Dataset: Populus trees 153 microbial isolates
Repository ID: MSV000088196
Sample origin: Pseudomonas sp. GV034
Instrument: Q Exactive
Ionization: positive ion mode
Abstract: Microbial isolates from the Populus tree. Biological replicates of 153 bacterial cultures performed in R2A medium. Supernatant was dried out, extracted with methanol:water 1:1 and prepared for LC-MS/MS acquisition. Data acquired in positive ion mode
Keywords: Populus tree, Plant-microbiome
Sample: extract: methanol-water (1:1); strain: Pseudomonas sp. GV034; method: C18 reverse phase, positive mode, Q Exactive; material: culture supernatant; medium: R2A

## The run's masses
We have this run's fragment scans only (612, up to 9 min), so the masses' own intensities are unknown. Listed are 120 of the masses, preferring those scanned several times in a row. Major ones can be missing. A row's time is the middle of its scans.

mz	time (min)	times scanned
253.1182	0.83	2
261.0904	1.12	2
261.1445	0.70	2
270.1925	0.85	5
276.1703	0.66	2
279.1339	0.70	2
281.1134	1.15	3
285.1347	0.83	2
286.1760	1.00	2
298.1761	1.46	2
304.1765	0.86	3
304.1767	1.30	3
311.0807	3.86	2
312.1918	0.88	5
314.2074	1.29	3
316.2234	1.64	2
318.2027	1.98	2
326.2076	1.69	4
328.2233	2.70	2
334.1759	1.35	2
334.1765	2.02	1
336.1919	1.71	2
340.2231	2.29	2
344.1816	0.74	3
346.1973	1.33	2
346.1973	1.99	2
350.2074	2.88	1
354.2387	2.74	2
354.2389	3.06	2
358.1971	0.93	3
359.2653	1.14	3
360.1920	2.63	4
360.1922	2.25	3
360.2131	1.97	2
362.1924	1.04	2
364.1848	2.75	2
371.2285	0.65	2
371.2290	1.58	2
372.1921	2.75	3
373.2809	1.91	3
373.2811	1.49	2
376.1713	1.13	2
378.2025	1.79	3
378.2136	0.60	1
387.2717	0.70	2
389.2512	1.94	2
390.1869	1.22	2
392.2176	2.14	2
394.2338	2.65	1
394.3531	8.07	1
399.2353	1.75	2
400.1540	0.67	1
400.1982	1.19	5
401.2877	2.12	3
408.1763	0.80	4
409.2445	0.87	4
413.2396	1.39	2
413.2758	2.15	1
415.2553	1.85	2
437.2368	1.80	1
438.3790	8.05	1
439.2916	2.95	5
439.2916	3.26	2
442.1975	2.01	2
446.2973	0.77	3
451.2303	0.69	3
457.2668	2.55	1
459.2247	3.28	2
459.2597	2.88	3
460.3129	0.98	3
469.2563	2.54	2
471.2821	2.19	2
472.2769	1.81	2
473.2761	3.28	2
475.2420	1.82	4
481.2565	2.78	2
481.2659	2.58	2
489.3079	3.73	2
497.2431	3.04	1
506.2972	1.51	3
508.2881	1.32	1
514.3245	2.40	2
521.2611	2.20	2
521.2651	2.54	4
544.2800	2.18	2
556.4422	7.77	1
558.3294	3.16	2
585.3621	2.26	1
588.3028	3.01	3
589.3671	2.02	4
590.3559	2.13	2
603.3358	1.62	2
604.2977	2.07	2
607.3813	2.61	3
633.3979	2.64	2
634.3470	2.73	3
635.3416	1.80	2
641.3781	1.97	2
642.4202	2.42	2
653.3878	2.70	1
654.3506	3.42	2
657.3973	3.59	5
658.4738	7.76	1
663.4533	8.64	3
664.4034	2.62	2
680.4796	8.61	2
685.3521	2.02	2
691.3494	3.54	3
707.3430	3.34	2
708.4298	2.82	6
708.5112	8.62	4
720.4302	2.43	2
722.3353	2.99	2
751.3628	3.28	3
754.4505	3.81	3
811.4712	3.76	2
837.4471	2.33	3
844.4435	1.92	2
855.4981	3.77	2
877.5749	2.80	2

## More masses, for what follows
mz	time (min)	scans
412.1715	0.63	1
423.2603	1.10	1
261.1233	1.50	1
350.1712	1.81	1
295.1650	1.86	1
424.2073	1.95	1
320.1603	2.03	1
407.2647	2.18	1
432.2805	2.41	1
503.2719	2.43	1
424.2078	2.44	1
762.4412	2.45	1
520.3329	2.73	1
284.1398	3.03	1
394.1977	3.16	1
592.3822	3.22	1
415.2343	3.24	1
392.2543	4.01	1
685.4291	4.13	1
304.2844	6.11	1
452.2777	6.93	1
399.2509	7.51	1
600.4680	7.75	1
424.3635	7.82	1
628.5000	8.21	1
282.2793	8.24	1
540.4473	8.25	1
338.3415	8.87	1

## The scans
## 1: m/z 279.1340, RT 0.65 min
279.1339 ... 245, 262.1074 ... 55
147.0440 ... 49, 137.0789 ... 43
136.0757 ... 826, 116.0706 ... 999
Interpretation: [M+H]+ of tyrosyl-proline (C14H18N2O4); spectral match. NC(Cc1ccc(O)cc1)C(=O)N1CCCC1C(=O)O Regioisomers cannot be ruled out by MS2. Belongs to Organic acids and derivatives > Carboxylic acids and derivatives.
Peaks: 279.1339 C14H19N2O4+ precursor | 262.1074 C14H16NO4+ (NH3 lost) | 147.0440 C9H7O2+ (C5H12N2O2 lost) | 136.0757 C8H10NO+ tyrosine immonium | 116.0706 C5H10NO2+ (*N1CCCC1C(=O)O)

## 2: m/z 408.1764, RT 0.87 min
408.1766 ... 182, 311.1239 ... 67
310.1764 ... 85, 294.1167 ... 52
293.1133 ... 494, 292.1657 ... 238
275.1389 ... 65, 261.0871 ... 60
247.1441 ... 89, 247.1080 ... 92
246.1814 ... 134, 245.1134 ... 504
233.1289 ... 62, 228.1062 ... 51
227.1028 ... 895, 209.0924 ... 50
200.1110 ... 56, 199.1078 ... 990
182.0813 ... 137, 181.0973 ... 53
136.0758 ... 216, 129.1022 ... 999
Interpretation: [M+H]+ of C19H25N3O7; a weak lead is Pro-Glu-Tyr, O=C(O)CCC(NC(=O)C1CCCN1)C(=O)NC(Cc1ccc(O)cc1)C(=O)O or something close to it.
Peaks: 408.1766 C19H26N3O7+ precursor | 311.1239 C14H19N2O6+ (C5H7NO lost) | 310.1764 C15H24N3O4+ (C4H2O3 lost) | 293.1133 C14H17N2O5+ (C5H9NO2 lost) | 292.1657 C15H22N3O3+ (C4H4O4 lost) | 275.1389 C15H19N2O3+ (C4H7NO4 lost) | 261.0871 C13H13N2O4+ (C6H13NO3 lost) | 247.1441 C14H19N2O2+ (C5H7NO5 lost) | 247.1080 C13H15N2O3+ (C6H11NO4 lost) | 245.1134 C10H17N2O5+ (C9H9NO2 lost) | 233.1289 C13H17N2O2+ (C6H9NO5 lost) | 227.1028 C10H15N2O4+ (C9H11NO3 lost) | 209.0924 C10H13N2O3+ (C9H13NO4 lost) | 199.1078 C9H15N2O3+ | 182.0813 C9H12NO3+ | 181.0973 C9H13N2O2+ | 136.0758 C8H10NO+
Possible structures for C19H25N3O7 [M+H]+ (probability): 0.30 Pro-Glu-Tyr, O=C(O)CCC(NC(=O)C1CCCN1)C(=O)NC(Cc1ccc(O)cc1)C(=O)O | 0.70 other

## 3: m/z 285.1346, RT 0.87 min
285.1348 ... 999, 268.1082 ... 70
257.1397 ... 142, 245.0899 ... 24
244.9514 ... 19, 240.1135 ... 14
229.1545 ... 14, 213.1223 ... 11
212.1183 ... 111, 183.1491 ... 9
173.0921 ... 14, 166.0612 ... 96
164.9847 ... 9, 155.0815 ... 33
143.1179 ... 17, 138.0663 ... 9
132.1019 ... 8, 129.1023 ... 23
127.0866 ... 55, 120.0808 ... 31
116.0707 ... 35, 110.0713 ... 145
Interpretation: [M+H]+ of C15H16N4O2; a weak lead is CYCLO(-HIS-PHE), O=C1NC(Cc2cnc[nH]2)C(=O)NC1Cc1ccccc1 or something close to it. Likely class: Carboxylic acids and derivatives.
Peaks: 285.1348 C15H17N4O2+ precursor | 268.1082 C15H14N3O2+ (NH3 lost) | 257.1397 C14H17N4O+ (CO lost) | 240.1135 C14H14N3O+ (CH3NO lost) | 212.1183 C13H14N3+ (C2H3NO2 lost) | 166.0612 C7H8N3O2+ (C8H9N lost) | 155.0815 C7H11N2O2+ (C8H6N2 lost) | 138.0663 C6H8N3O+ (C9H9NO lost) | 127.0866 C6H11N2O+ (C9H6N2O lost) | 120.0808 C8H10N+ (C7H7N3O2 lost) | 116.0707 C5H10NO2+ (C10H7N3 lost) | 110.0713 C5H8N3+ (C10H9NO2 lost)

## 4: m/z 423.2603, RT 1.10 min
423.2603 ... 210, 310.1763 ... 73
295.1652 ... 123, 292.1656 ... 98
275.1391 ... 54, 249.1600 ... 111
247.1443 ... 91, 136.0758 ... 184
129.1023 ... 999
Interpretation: [M+H]+ of C21H34N4O5; a weak lead is Lys-Tyr-Leu, CC(C)CC(NC(=O)C(Cc1ccc(O)cc1)NC(=O)C(N)CCCCN)C(=O)O or something close to it. Likely class: Polypeptides.
Peaks: 423.2603 C21H35N4O5+ precursor | 310.1763 C15H24N3O4+ (C6H11NO lost) | 295.1652 C15H23N2O4+ (C6H12N2O lost) | 292.1656 C15H22N3O3+ (C6H13NO2 lost) | 275.1391 C15H19N2O3+ (C6H16N2O2 lost) | 249.1600 C14H21N2O2+ (C7H14N2O3 lost) | 247.1443 C14H19N2O2+ (C7H16N2O3 lost) | 136.0758 C8H10NO+

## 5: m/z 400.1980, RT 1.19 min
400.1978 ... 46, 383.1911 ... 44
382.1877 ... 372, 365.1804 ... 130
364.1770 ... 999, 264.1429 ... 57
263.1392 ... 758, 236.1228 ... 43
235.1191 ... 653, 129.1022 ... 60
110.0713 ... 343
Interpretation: [M+H]+ of C20H25N5O4; a weak lead is NC(Cc1cnc[nH]1)C(=O)N1CCCC1C(=O)NC(Cc1ccccc1)C(=O)O or something close to it. Likely class: Polypeptides.
Peaks: 400.1978 C20H26N5O4+ precursor | 382.1877 C20H24N5O3+ (H2O lost) | 364.1770 C20H22N5O2+ (2 H2O lost) | 263.1392 C14H19N2O3+ (C6H7N3O lost) | 235.1191 C11H15N4O2+ (C9H11NO2 lost) | 110.0713 C5H8N3+

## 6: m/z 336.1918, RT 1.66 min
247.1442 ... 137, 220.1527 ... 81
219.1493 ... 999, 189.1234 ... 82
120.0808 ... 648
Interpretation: [M+H]+ of C17H25N3O4; a weak lead is Phe-Val-Ala, CC(NC(=O)C(NC(=O)C(N)Cc1ccccc1)C(C)C)C(=O)O or something close to it.
Peaks: 247.1442 C14H19N2O2+ (C3H7NO2 lost) | 219.1493 C13H19N2O+ (C4H7NO3 lost) | 189.1234 C8H17N2O3+ (C9H9NO lost) | 120.0808 C8H10N+
Possible structures for C17H25N3O4 [M+H]+ (probability): 0.38 Phe-Val-Ala, CC(NC(=O)C(NC(=O)C(N)Cc1ccccc1)C(C)C)C(=O)O | 0.62 other

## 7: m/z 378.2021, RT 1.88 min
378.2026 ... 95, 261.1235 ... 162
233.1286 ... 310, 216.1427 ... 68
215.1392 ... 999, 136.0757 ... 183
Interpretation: [M+H]+ of C19H27N3O5; probably Tyr-Pro-Val, CC(C)C(NC(=O)C1CCCN1C(=O)C(N)Cc1ccc(O)cc1)C(=O)O or a near isomer. Likely class: Carboxylic acids and derivatives.
Peaks: 378.2026 C19H28N3O5+ precursor | 261.1235 C14H17N2O3+ (C5H11NO2 lost) | 233.1286 C13H17N2O2+ (C6H11NO3 lost) | 215.1392 C10H19N2O3+ (C9H9NO2 lost) | 136.0757 C8H10NO+

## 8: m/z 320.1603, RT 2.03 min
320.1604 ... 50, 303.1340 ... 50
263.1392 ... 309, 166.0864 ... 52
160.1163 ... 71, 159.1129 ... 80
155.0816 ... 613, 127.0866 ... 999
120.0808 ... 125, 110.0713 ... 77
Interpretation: [M+H]+ of C16H21N3O4; probably Gly-Pro-Phe, NCC(=O)N1CCCC1C(=O)NC(Cc1ccccc1)C(=O)O or a near isomer. Likely class: Polypeptides.
Peaks: 320.1604 C16H22N3O4+ precursor | 303.1340 C16H19N2O4+ (NH3 lost) | 263.1392 C14H19N2O3+ (C2H3NO lost) | 166.0864 C9H12NO2+ (C7H10N2O2 lost) | 159.1129 C7H15N2O2+ (C9H7NO2 lost) | 155.0816 C7H11N2O2+ (C9H11NO2 lost) | 127.0866 C6H11N2O+ (C10H11NO3 lost) | 120.0808 C8H10N+ | 110.0713 C5H8N3+

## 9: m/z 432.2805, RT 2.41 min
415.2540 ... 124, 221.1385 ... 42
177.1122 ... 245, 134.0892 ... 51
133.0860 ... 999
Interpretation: [M+NH4]+ of C18H38O10: Nonaethylene glycol, OCCOCCOCCOCCOCCOCCOCCOCCOCCO. Likely class: Organooxygen compounds.
Peaks: 415.2540 C18H39O10+ (NH3 lost) | 221.1385 C10H21O5+ (*CCOCCOCCOCCOCCO) | 177.1122 C8H17O4+ (*CCOCCOCCOCCO) | 133.0860 C6H13O3+ (*CCOCCOCCO)
Possible structures for C18H38O10 [M+NH4]+ (probability): 0.92 Nonaethylene glycol, OCCOCCOCCOCCOCCOCCOCCOCCOCCO | 0.08 other

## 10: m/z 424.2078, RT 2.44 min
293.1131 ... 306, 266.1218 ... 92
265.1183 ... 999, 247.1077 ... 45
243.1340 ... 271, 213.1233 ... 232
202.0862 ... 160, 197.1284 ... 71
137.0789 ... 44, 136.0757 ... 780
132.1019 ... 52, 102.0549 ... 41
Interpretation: [M+H]+ of C20H29N3O7; a weak lead is Tyr-Leu-Glu, CC(C)CC(NC(=O)C(N)Cc1ccc(O)cc1)C(=O)NC(CCC(=O)O)C(=O)O or something close to it.
Peaks: 293.1131 C14H17N2O5+ (C6H13NO2 lost) | 265.1183 C13H17N2O4+ (C7H13NO3 lost) | 247.1077 C13H15N2O3+ (C7H15NO4 lost) | 243.1340 C11H19N2O4+ (C9H11NO3 lost) | 213.1233 C10H17N2O3+ | 202.0862 C12H12NO2+ | 197.1284 C10H17N2O2+ | 136.0757 C8H10NO+ | 132.1019 C6H14NO2+ | 102.0549 C4H8NO2+

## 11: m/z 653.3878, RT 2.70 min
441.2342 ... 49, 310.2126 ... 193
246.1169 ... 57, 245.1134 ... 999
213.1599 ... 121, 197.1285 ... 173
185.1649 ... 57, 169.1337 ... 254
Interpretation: [M+H]+ of C31H52N6O9; a weak lead is CC(C)CC(NC(=O)C(N)C(C)C)C(=O)N1CCCC1C(=O)NC(C(=O)N1CCCC1C(=O)NC(CCC(=O)O)C(=O)O)C(C)C or something close to it.
Peaks: 441.2342 C20H33N4O7+ | 310.2126 C16H28N3O3+ | 245.1134 C10H17N2O5+ | 213.1599 C11H21N2O2+ | 197.1285 C10H17N2O2+ | 185.1649 C10H21N2O+ | 169.1337 C9H17N2O+

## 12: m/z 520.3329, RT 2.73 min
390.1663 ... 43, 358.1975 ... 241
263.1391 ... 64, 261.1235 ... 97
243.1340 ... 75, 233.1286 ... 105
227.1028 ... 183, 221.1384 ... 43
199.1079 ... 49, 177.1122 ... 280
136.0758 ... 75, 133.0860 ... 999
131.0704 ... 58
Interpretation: [M+NH4]+ of C22H46O12; probably undecaethylene glycol, OCCOCCOCCOCCOCCOCCOCCOCCOCCOCCOCCO or a near isomer. Likely class: Organooxygen compounds.
Peaks: 221.1384 C10H21O5+ | 177.1122 C8H17O4+ | 133.0860 C6H13O3+ | 131.0704 C6H11O3+
Possible structures for C22H46O12 [M+NH4]+ (probability): 0.39 undecaethylene glycol, OCCOCCOCCOCCOCCOCCOCCOCCOCCOCCOCCO | 0.61 other

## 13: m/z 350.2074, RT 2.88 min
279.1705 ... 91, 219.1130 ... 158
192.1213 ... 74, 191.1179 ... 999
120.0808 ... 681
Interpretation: [M+H]+ of C18H27N3O4; a weak lead is Ala-Phe-Leu, CC(C)CC(NC(=O)C(Cc1ccccc1)NC(=O)C(C)N)C(=O)O or something close to it.
Peaks: 279.1705 C15H23N2O3+ (C3H5NO lost) | 219.1130 C12H15N2O2+ (C6H13NO2 lost) | 191.1179 C11H15N2O+ (C7H13NO3 lost) | 120.0808 C8H10N+
Possible structures for C18H27N3O4 [M+H]+ (probability): 0.11 Ala-Phe-Leu, CC(C)CC(NC(=O)C(Cc1ccccc1)NC(=O)C(C)N)C(=O)O | 0.06 Ala-Phe-Ile, CCC(C)C(NC(=O)C(Cc1ccccc1)NC(=O)C(C)N)C(=O)O | 0.83 other

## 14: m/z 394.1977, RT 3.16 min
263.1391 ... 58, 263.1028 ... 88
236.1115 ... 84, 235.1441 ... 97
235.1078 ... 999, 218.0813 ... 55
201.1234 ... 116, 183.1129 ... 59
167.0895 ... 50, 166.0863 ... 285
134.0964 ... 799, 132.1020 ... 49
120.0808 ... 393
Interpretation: [M+H]+ of C19H27N3O6; a weak lead is Leu-Asp-Phe, CC(C)CC(N)C(=O)NC(CC(=O)O)C(=O)NC(Cc1ccccc1)C(=O)O or something close to it.
Peaks: 263.1391 C14H19N2O3+ (C5H9NO3 lost) | 263.1028 C13H15N2O4+ (C6H13NO2 lost) | 235.1441 C13H19N2O2+ (C6H9NO4 lost) | 235.1078 C12H15N2O3+ (C7H13NO3 lost) | 218.0813 C12H12NO3+ (C7H16N2O3 lost) | 201.1234 C9H17N2O3+ (C10H11NO3 lost) | 183.1129 C9H15N2O2+ | 166.0863 C9H12NO2+ | 134.0964 C9H12N+ | 132.1020 C6H14NO2+ | 120.0808 C8H10N+

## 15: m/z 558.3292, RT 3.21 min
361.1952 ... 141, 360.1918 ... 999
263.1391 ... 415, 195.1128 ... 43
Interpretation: [M+H]+ of C29H43N5O6; probably CC(C)C(N)C(=O)NC(C(=O)N1CCCC1C(=O)N1CCCC1C(=O)NC(Cc1ccccc1)C(=O)O)C(C)C or a near isomer. Likely class: Polypeptides.
Peaks: 360.1918 C19H26N3O4+ (C10H18N2O2 lost) | 263.1391 C14H19N2O3+ | 195.1128 C10H15N2O2+

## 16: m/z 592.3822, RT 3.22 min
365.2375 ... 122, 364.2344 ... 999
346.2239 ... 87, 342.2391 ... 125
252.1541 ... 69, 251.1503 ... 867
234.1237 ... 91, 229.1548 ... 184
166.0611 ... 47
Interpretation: [M+H]+ of C29H49N7O6; a weak lead is CCC(C)C(NC(=O)C1CCCN1C(=O)C(Cc1cnc[nH]1)NC(=O)C(CC(C)C)NC(=O)C(N)CC(C)C)C(=O)O or something close to it. Likely class: Polypeptides.
Peaks: 364.2344 C18H30N5O3+ | 251.1503 C12H19N4O2+ | 234.1237 C12H16N3O2+ | 229.1548 C11H21N2O3+ | 166.0611 C7H8N3O2+

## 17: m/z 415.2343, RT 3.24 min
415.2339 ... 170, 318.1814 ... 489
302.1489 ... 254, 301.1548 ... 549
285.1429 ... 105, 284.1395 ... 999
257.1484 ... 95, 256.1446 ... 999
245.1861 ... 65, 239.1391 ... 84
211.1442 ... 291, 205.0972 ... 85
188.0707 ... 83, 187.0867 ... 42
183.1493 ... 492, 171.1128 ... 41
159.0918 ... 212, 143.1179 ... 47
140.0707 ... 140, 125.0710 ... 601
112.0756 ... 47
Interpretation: [M+H]+ of C22H30N4O4; a weak lead is CC(C)CC(NC(=O)C1CCCN1)C(=O)NC(Cc1c[nH]c2ccccc12)C(=O)O or something close to it.
Peaks: 415.2339 C22H31N4O4+ precursor | 318.1814 C17H24N3O3+ (C5H7NO lost) | 301.1548 C17H21N2O3+ (C5H10N2O lost) | 284.1395 C16H18N3O2+ (C6H13NO2 lost) | 256.1446 C15H18N3O+ (C7H13NO3 lost) | 245.1861 C12H25N2O3+ (C10H6N2O lost) | 239.1391 C12H19N2O3+ (C10H12N2O lost) | 211.1442 C11H19N2O2+ | 205.0972 C11H13N2O2+ | 188.0707 C11H10NO2+ | 187.0867 C11H11N2O+ | 183.1493 C10H19N2O+ | 171.1128 C8H15N2O2+ | 159.0918 C10H11N2+ | 143.1179 C7H15N2O+ | 140.0707 C7H10NO2+ | 125.0710 C6H9N2O+ | 112.0756 C6H10NO+

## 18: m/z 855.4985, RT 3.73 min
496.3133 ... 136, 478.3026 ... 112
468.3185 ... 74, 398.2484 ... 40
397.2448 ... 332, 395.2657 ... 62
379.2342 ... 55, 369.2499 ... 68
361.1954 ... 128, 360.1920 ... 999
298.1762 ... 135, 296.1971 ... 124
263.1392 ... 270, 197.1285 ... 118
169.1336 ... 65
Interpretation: [M+H]+ of C43H66N8O10; a weak lead is CC(C)C(NC(=O)C(NC(=O)C1CCCN1C(=O)C(N)C(C)O)C(C)C)C(=O)NC(C(=O)N1CCCC1C(=O)N1CCCC1C(=O)NC(Cc1ccccc1)C(=O)O)C(C)C or something close to it. Likely class: Polypeptides.
Peaks: 298.1762 C14H24N3O4+ | 296.1971 C15H26N3O3+ | 263.1392 C14H19N2O3+ | 197.1285 C10H17N2O2+ | 169.1336 C9H17N2O+

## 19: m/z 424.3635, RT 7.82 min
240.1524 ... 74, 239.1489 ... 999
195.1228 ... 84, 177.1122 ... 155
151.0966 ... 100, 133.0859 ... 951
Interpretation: [M+NH4]+ of C22H46O6; probably Laureth-5, CCCCCCCCCCCCOCCOCCOCCOCCOCCO or a near isomer. Likely class: Organooxygen compounds.
Peaks: 239.1489 C10H23O6+ (C12H27N lost) | 195.1228 C8H19O5+ | 151.0966 C6H15O4+
Possible structures for C22H46O6 [M+NH4]+ (probability): 0.44 Laureth-5, CCCCCCCCCCCCOCCOCCOCCOCCOCCO | 0.17 CCCCCCCCCCC(C)OCCOCCOCCOCCOCCO | 0.04 CCCCCCCCCC(CC)OCCOCCOCCOCCOCCO | 0.03 CCCCCCCC(CCCC)OCCOCCOCCOCCOCCO | 0.32 other

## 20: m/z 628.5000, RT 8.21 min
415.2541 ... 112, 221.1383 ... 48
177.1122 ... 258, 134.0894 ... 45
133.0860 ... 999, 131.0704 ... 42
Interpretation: [M+NH4]+ of C32H66O10; a weak lead is CCCCCCCCCCCCCCOCCOCCOCCOCCOCCOCCOCCOCCOCCO or something close to it. Likely class: Organooxygen compounds.
Peaks: 415.2541 C18H39O10+ | 221.1383 C10H21O5+ | 177.1122 C8H17O4+ | 133.0860 C6H13O3+ | 131.0704 C6H11O3+

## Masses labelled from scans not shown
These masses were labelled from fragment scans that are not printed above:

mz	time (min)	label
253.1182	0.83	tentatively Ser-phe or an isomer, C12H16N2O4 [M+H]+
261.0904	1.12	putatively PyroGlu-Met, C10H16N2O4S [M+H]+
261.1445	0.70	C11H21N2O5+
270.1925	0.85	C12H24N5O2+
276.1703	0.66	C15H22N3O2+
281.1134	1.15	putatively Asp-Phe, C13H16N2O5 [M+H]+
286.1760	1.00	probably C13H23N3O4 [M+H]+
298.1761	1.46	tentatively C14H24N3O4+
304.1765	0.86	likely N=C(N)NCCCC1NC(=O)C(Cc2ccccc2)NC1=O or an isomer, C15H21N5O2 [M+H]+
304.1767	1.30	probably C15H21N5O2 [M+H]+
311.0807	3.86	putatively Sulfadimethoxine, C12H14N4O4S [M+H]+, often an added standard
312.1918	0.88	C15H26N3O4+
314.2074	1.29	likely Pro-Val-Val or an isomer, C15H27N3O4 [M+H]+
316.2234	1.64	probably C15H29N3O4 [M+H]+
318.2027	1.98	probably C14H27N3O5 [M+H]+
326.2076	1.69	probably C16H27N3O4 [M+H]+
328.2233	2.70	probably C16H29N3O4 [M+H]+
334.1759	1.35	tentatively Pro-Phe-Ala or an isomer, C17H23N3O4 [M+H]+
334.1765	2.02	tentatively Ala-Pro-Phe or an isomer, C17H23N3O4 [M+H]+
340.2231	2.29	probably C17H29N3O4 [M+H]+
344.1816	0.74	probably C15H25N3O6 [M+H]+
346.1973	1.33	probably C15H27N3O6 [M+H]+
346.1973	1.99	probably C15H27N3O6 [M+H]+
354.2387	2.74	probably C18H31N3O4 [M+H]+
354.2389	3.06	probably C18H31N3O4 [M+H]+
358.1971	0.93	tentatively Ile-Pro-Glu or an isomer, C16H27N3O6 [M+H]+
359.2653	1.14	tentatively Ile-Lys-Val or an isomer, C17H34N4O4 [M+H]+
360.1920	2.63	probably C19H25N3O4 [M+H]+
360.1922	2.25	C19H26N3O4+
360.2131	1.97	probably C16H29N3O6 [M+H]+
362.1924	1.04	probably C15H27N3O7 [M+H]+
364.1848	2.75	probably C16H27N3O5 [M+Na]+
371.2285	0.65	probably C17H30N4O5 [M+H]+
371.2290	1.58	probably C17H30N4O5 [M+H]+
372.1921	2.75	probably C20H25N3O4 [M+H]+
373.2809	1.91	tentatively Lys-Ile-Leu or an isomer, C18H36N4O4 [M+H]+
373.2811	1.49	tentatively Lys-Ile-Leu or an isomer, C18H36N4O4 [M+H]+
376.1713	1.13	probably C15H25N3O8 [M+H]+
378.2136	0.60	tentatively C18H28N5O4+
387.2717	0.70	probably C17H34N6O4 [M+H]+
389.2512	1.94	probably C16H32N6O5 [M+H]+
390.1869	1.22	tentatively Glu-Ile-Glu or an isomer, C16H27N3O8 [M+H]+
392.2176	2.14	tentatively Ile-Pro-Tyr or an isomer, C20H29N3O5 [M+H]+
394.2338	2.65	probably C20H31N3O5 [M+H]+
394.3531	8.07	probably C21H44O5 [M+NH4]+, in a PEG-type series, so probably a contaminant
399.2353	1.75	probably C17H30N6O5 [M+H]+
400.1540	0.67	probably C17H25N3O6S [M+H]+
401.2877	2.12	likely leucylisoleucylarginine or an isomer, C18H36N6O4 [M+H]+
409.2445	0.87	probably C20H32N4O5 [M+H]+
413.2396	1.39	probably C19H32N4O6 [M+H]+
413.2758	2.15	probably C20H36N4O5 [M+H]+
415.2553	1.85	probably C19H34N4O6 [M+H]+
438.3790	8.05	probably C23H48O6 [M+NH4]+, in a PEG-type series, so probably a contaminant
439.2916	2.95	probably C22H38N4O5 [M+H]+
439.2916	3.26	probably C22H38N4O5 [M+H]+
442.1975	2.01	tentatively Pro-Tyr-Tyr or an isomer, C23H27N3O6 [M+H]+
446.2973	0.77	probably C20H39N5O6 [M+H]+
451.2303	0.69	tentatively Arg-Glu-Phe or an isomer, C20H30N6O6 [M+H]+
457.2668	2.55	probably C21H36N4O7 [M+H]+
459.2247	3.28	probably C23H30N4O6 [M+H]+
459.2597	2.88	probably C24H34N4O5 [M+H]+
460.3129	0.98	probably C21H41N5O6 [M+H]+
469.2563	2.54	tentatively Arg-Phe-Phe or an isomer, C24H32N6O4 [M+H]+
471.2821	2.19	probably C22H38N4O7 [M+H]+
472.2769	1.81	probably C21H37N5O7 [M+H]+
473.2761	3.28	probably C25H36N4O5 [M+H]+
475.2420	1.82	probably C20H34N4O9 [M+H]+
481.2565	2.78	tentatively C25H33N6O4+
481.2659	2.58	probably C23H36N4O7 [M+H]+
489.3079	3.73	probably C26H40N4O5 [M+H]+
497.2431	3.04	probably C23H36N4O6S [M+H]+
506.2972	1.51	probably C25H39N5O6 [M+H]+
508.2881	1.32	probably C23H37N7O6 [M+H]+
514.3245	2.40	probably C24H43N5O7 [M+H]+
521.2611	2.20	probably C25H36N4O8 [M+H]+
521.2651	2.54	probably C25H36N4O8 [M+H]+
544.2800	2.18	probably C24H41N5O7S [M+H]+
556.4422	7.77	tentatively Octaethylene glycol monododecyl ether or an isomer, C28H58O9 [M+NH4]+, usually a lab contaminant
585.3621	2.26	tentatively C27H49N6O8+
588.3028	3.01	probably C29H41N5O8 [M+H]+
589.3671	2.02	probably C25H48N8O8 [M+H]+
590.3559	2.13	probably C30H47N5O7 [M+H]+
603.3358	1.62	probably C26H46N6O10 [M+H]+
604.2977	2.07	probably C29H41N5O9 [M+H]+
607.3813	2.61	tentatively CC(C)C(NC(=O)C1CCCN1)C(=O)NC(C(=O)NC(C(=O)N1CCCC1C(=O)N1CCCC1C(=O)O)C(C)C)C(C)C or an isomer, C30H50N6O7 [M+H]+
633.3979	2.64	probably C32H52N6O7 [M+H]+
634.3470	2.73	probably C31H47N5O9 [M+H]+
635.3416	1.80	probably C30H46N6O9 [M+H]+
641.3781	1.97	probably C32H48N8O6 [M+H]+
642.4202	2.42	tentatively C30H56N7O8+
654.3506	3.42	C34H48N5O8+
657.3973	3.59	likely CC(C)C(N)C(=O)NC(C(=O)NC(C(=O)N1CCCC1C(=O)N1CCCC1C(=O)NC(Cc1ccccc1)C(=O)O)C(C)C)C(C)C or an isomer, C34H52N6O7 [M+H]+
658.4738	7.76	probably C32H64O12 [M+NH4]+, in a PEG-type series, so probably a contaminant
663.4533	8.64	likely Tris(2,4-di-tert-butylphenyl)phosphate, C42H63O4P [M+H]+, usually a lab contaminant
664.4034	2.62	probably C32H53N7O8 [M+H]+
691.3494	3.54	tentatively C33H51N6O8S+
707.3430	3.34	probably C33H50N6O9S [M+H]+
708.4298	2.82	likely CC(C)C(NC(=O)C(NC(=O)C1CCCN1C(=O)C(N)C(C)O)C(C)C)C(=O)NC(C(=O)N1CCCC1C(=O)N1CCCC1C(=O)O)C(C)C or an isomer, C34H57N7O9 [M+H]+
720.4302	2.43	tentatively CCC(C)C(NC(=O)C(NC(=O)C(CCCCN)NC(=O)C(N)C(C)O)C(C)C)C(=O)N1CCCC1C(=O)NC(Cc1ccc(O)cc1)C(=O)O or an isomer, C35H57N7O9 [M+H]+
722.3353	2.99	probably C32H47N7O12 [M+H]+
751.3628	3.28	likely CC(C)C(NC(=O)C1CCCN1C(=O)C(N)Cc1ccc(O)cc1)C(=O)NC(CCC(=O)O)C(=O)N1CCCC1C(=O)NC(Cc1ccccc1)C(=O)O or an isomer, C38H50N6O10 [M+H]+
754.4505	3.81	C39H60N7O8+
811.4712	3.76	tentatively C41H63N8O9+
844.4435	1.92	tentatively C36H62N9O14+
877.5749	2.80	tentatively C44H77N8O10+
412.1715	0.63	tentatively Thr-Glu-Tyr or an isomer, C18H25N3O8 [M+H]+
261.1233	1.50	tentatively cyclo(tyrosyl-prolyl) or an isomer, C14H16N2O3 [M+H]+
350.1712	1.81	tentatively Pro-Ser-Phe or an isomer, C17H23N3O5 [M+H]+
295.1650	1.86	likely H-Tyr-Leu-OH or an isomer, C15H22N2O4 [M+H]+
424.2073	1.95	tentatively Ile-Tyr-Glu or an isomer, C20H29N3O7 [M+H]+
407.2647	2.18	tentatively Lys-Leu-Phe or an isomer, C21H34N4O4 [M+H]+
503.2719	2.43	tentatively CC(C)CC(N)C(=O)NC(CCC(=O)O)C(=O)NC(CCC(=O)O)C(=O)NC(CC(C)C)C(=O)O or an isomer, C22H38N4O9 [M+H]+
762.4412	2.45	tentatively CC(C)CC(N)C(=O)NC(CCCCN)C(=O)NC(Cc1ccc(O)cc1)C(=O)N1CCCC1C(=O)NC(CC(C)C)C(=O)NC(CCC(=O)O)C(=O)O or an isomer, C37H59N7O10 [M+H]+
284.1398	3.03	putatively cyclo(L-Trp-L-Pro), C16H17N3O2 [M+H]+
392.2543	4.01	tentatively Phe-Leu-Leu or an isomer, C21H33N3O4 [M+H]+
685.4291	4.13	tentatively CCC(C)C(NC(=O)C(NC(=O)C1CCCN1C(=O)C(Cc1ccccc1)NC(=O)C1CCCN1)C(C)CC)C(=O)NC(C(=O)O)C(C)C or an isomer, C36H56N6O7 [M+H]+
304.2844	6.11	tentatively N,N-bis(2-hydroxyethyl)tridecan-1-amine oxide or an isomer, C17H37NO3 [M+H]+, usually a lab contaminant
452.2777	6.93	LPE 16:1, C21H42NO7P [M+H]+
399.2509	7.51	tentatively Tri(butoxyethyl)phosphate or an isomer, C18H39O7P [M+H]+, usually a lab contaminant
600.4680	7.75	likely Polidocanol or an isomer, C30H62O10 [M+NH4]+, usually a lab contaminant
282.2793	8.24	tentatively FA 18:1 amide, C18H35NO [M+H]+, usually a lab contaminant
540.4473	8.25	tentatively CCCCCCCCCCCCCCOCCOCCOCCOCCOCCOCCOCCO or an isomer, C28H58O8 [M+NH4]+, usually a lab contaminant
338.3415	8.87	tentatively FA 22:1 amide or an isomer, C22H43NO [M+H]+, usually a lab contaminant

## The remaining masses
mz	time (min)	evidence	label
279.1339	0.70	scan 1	putatively tyrosyl-proline, C14H18N2O4 [M+H]+
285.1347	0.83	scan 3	tentatively CYCLO(-HIS-PHE) or an isomer, C15H16N4O2 [M+H]+
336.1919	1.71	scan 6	tentatively Phe-Val-Ala or an isomer, C17H25N3O4 [M+H]+
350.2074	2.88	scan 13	tentatively Ala-Phe-Leu or an isomer, C18H27N3O4 [M+H]+
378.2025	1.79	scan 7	likely Tyr-Pro-Val or an isomer, C19H27N3O5 [M+H]+
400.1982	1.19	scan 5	tentatively NC(Cc1cnc[nH]1)C(=O)N1CCCC1C(=O)NC(Cc1ccccc1)C(=O)O or an isomer, C20H25N5O4 [M+H]+
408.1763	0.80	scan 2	tentatively Pro-Glu-Tyr or an isomer, C19H25N3O7 [M+H]+
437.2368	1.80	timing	probably [M+Na]+ of the molecule that gives 415.2553 (C19H34N4O6)
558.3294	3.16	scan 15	likely CC(C)C(N)C(=O)NC(C(=O)N1CCCC1C(=O)N1CCCC1C(=O)NC(Cc1ccccc1)C(=O)O)C(C)C or an isomer, C29H43N5O6 [M+H]+
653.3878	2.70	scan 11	tentatively CC(C)CC(NC(=O)C(N)C(C)C)C(=O)N1CCCC1C(=O)NC(C(=O)N1CCCC1C(=O)NC(CCC(=O)O)C(=O)O)C(C)C or an isomer, C31H52N6O9 [M+H]+
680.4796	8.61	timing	probably [M+NH4]+ of the molecule that gives 663.4533 (likely Tris(2,4-di-tert-butylphenyl)phosphate), usually a lab contaminant
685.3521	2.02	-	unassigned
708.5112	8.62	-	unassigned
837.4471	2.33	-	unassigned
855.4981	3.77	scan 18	tentatively CC(C)C(NC(=O)C(NC(=O)C1CCCN1C(=O)C(N)C(C)O)C(C)C)C(=O)NC(C(=O)N1CCCC1C(=O)N1CCCC1C(=O)NC(Cc1ccccc1)C(=O)O)C(C)C or an isomer, C43H66N8O10 [M+H]+
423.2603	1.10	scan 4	tentatively Lys-Tyr-Leu or an isomer, C21H34N4O5 [M+H]+
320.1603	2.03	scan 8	likely Gly-Pro-Phe or an isomer, C16H21N3O4 [M+H]+
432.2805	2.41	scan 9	Nonaethylene glycol, C18H38O10 [M+NH4]+, usually a lab contaminant
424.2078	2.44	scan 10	tentatively Tyr-Leu-Glu or an isomer, C20H29N3O7 [M+H]+
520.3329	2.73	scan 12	likely undecaethylene glycol or an isomer, C22H46O12 [M+NH4]+, usually a lab contaminant
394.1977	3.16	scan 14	tentatively Leu-Asp-Phe or an isomer, C19H27N3O6 [M+H]+
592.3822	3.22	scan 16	tentatively CCC(C)C(NC(=O)C1CCCN1C(=O)C(Cc1cnc[nH]1)NC(=O)C(CC(C)C)NC(=O)C(N)CC(C)C)C(=O)O or an isomer, C29H49N7O6 [M+H]+
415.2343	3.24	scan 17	tentatively CC(C)CC(NC(=O)C1CCCN1)C(=O)NC(Cc1c[nH]c2ccccc12)C(=O)O or an isomer, C22H30N4O4 [M+H]+
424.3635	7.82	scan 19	likely Laureth-5 or an isomer, C22H46O6 [M+NH4]+, usually a lab contaminant
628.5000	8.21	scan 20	tentatively CCCCCCCCCCCCCCOCCOCCOCCOCCOCCOCCOCCOCCOCCO or an isomer, C32H66O10 [M+NH4]+, usually a lab contaminant

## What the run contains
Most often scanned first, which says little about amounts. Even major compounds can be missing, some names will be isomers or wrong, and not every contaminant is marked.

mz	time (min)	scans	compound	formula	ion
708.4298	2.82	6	likely CC(C)C(NC(=O)C(NC(=O)C1CCCN1C(=O)C(N)C(C)O)C(C)C)C(=O)NC(C(=O)N1CCCC1C(=O)N1CCCC1C(=O)O)C(C)C or an isomer	C34H57N7O9	[M+H]+
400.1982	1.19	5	tentatively NC(Cc1cnc[nH]1)C(=O)N1CCCC1C(=O)NC(Cc1ccccc1)C(=O)O or an isomer	C20H25N5O4	[M+H]+
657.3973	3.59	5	likely CC(C)C(N)C(=O)NC(C(=O)NC(C(=O)N1CCCC1C(=O)N1CCCC1C(=O)NC(Cc1ccccc1)C(=O)O)C(C)C)C(C)C or an isomer	C34H52N6O7	[M+H]+
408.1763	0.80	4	tentatively Pro-Glu-Tyr or an isomer	C19H25N3O7	[M+H]+
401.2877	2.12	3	likely leucylisoleucylarginine or an isomer	C18H36N6O4	[M+H]+
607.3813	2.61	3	tentatively CC(C)C(NC(=O)C1CCCN1)C(=O)NC(C(=O)NC(C(=O)N1CCCC1C(=O)N1CCCC1C(=O)O)C(C)C)C(C)C or an isomer	C30H50N6O7	[M+H]+
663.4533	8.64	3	likely Tris(2,4-di-tert-butylphenyl)phosphate, usually a lab contaminant	C42H63O4P	[M+H]+
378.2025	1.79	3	likely Tyr-Pro-Val or an isomer	C19H27N3O5	[M+H]+
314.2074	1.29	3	likely Pro-Val-Val or an isomer	C15H27N3O4	[M+H]+
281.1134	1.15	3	putatively Asp-Phe	C13H16N2O5	[M+H]+
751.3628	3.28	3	likely CC(C)C(NC(=O)C1CCCN1C(=O)C(N)Cc1ccc(O)cc1)C(=O)NC(CCC(=O)O)C(=O)N1CCCC1C(=O)NC(Cc1ccccc1)C(=O)O or an isomer	C38H50N6O10	[M+H]+
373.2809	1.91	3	tentatively Lys-Ile-Leu or an isomer	C18H36N4O4	[M+H]+
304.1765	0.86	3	likely N=C(N)NCCCC1NC(=O)C(Cc2ccccc2)NC1=O or an isomer	C15H21N5O2	[M+H]+
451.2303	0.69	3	tentatively Arg-Glu-Phe or an isomer	C20H30N6O6	[M+H]+
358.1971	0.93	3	tentatively Ile-Pro-Glu or an isomer	C16H27N3O6	[M+H]+
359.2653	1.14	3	tentatively Ile-Lys-Val or an isomer	C17H34N4O4	[M+H]+
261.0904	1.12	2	putatively PyroGlu-Met	C10H16N2O4S	[M+H]+
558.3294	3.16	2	likely CC(C)C(N)C(=O)NC(C(=O)N1CCCC1C(=O)N1CCCC1C(=O)NC(Cc1ccccc1)C(=O)O)C(C)C or an isomer	C29H43N5O6	[M+H]+
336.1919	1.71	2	tentatively Phe-Val-Ala or an isomer	C17H25N3O4	[M+H]+
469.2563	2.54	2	tentatively Arg-Phe-Phe or an isomer	C24H32N6O4	[M+H]+
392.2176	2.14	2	tentatively Ile-Pro-Tyr or an isomer	C20H29N3O5	[M+H]+
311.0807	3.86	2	putatively Sulfadimethoxine, often an added standard	C12H14N4O4S	[M+H]+
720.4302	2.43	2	tentatively CCC(C)C(NC(=O)C(NC(=O)C(CCCCN)NC(=O)C(N)C(C)O)C(C)C)C(=O)N1CCCC1C(=O)NC(Cc1ccc(O)cc1)C(=O)O or an isomer	C35H57N7O9	[M+H]+
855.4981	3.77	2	tentatively CC(C)C(NC(=O)C(NC(=O)C1CCCN1C(=O)C(N)C(C)O)C(C)C)C(=O)NC(C(=O)N1CCCC1C(=O)N1CCCC1C(=O)NC(Cc1ccccc1)C(=O)O)C(C)C or an isomer	C43H66N8O10	[M+H]+
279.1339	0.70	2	putatively tyrosyl-proline	C14H18N2O4	[M+H]+
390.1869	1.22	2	tentatively Glu-Ile-Glu or an isomer	C16H27N3O8	[M+H]+
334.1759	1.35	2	tentatively Pro-Phe-Ala or an isomer	C17H23N3O4	[M+H]+
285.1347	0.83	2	tentatively CYCLO(-HIS-PHE) or an isomer	C15H16N4O2	[M+H]+
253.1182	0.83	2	tentatively Ser-phe or an isomer	C12H16N2O4	[M+H]+
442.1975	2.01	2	tentatively Pro-Tyr-Tyr or an isomer	C23H27N3O6	[M+H]+
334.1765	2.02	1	tentatively Ala-Pro-Phe or an isomer	C17H23N3O4	[M+H]+
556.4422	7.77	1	tentatively Octaethylene glycol monododecyl ether or an isomer, usually a lab contaminant	C28H58O9	[M+NH4]+
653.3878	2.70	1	tentatively CC(C)CC(NC(=O)C(N)C(C)C)C(=O)N1CCCC1C(=O)NC(C(=O)N1CCCC1C(=O)NC(CCC(=O)O)C(=O)O)C(C)C or an isomer	C31H52N6O9	[M+H]+
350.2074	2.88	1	tentatively Ala-Phe-Leu or an isomer	C18H27N3O4	[M+H]+
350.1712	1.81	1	tentatively Pro-Ser-Phe or an isomer	C17H23N3O5	[M+H]+
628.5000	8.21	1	tentatively CCCCCCCCCCCCCCOCCOCCOCCOCCOCCOCCOCCOCCOCCO or an isomer, usually a lab contaminant	C32H66O10	[M+NH4]+
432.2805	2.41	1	Nonaethylene glycol, usually a lab contaminant	C18H38O10	[M+NH4]+
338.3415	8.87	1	tentatively FA 22:1 amide or an isomer, usually a lab contaminant	C22H43NO	[M+H]+
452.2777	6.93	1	LPE 16:1	C21H42NO7P	[M+H]+
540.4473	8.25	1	tentatively CCCCCCCCCCCCCCOCCOCCOCCOCCOCCOCCOCCO or an isomer, usually a lab contaminant	C28H58O8	[M+NH4]+
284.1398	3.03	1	putatively cyclo(L-Trp-L-Pro)	C16H17N3O2	[M+H]+
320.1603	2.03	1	likely Gly-Pro-Phe or an isomer	C16H21N3O4	[M+H]+
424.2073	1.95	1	tentatively Ile-Tyr-Glu or an isomer	C20H29N3O7	[M+H]+
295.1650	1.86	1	likely H-Tyr-Leu-OH or an isomer	C15H22N2O4	[M+H]+
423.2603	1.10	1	tentatively Lys-Tyr-Leu or an isomer	C21H34N4O5	[M+H]+
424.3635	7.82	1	likely Laureth-5 or an isomer, usually a lab contaminant	C22H46O6	[M+NH4]+
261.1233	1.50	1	tentatively cyclo(tyrosyl-prolyl) or an isomer	C14H16N2O3	[M+H]+
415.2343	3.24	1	tentatively CC(C)CC(NC(=O)C1CCCN1)C(=O)NC(Cc1c[nH]c2ccccc12)C(=O)O or an isomer	C22H30N4O4	[M+H]+
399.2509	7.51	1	tentatively Tri(butoxyethyl)phosphate or an isomer, usually a lab contaminant	C18H39O7P	[M+H]+
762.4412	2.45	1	tentatively CC(C)CC(N)C(=O)NC(CCCCN)C(=O)NC(Cc1ccc(O)cc1)C(=O)N1CCCC1C(=O)NC(CC(C)C)C(=O)NC(CCC(=O)O)C(=O)O or an isomer	C37H59N7O10	[M+H]+
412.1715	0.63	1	tentatively Thr-Glu-Tyr or an isomer	C18H25N3O8	[M+H]+
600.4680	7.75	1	likely Polidocanol or an isomer, usually a lab contaminant	C30H62O10	[M+NH4]+
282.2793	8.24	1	tentatively FA 18:1 amide, usually a lab contaminant	C18H35NO	[M+H]+
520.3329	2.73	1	likely undecaethylene glycol or an isomer, usually a lab contaminant	C22H46O12	[M+NH4]+
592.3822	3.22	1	tentatively CCC(C)C(NC(=O)C1CCCN1C(=O)C(Cc1cnc[nH]1)NC(=O)C(CC(C)C)NC(=O)C(N)CC(C)C)C(=O)O or an isomer	C29H49N7O6	[M+H]+
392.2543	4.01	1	tentatively Phe-Leu-Leu or an isomer	C21H33N3O4	[M+H]+
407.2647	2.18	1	tentatively Lys-Leu-Phe or an isomer	C21H34N4O4	[M+H]+
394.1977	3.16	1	tentatively Leu-Asp-Phe or an isomer	C19H27N3O6	[M+H]+
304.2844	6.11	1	tentatively N,N-bis(2-hydroxyethyl)tridecan-1-amine oxide or an isomer, usually a lab contaminant	C17H37NO3	[M+H]+
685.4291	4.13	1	tentatively CCC(C)C(NC(=O)C(NC(=O)C1CCCN1C(=O)C(Cc1ccccc1)NC(=O)C1CCCN1)C(C)CC)C(=O)NC(C(=O)O)C(C)C or an isomer	C36H56N6O7	[M+H]+
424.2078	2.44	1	tentatively Tyr-Leu-Glu or an isomer	C20H29N3O7	[M+H]+
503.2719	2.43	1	tentatively CC(C)CC(N)C(=O)NC(CCC(=O)O)C(=O)NC(CCC(=O)O)C(=O)NC(CC(C)C)C(=O)O or an isomer	C22H38N4O9	[M+H]+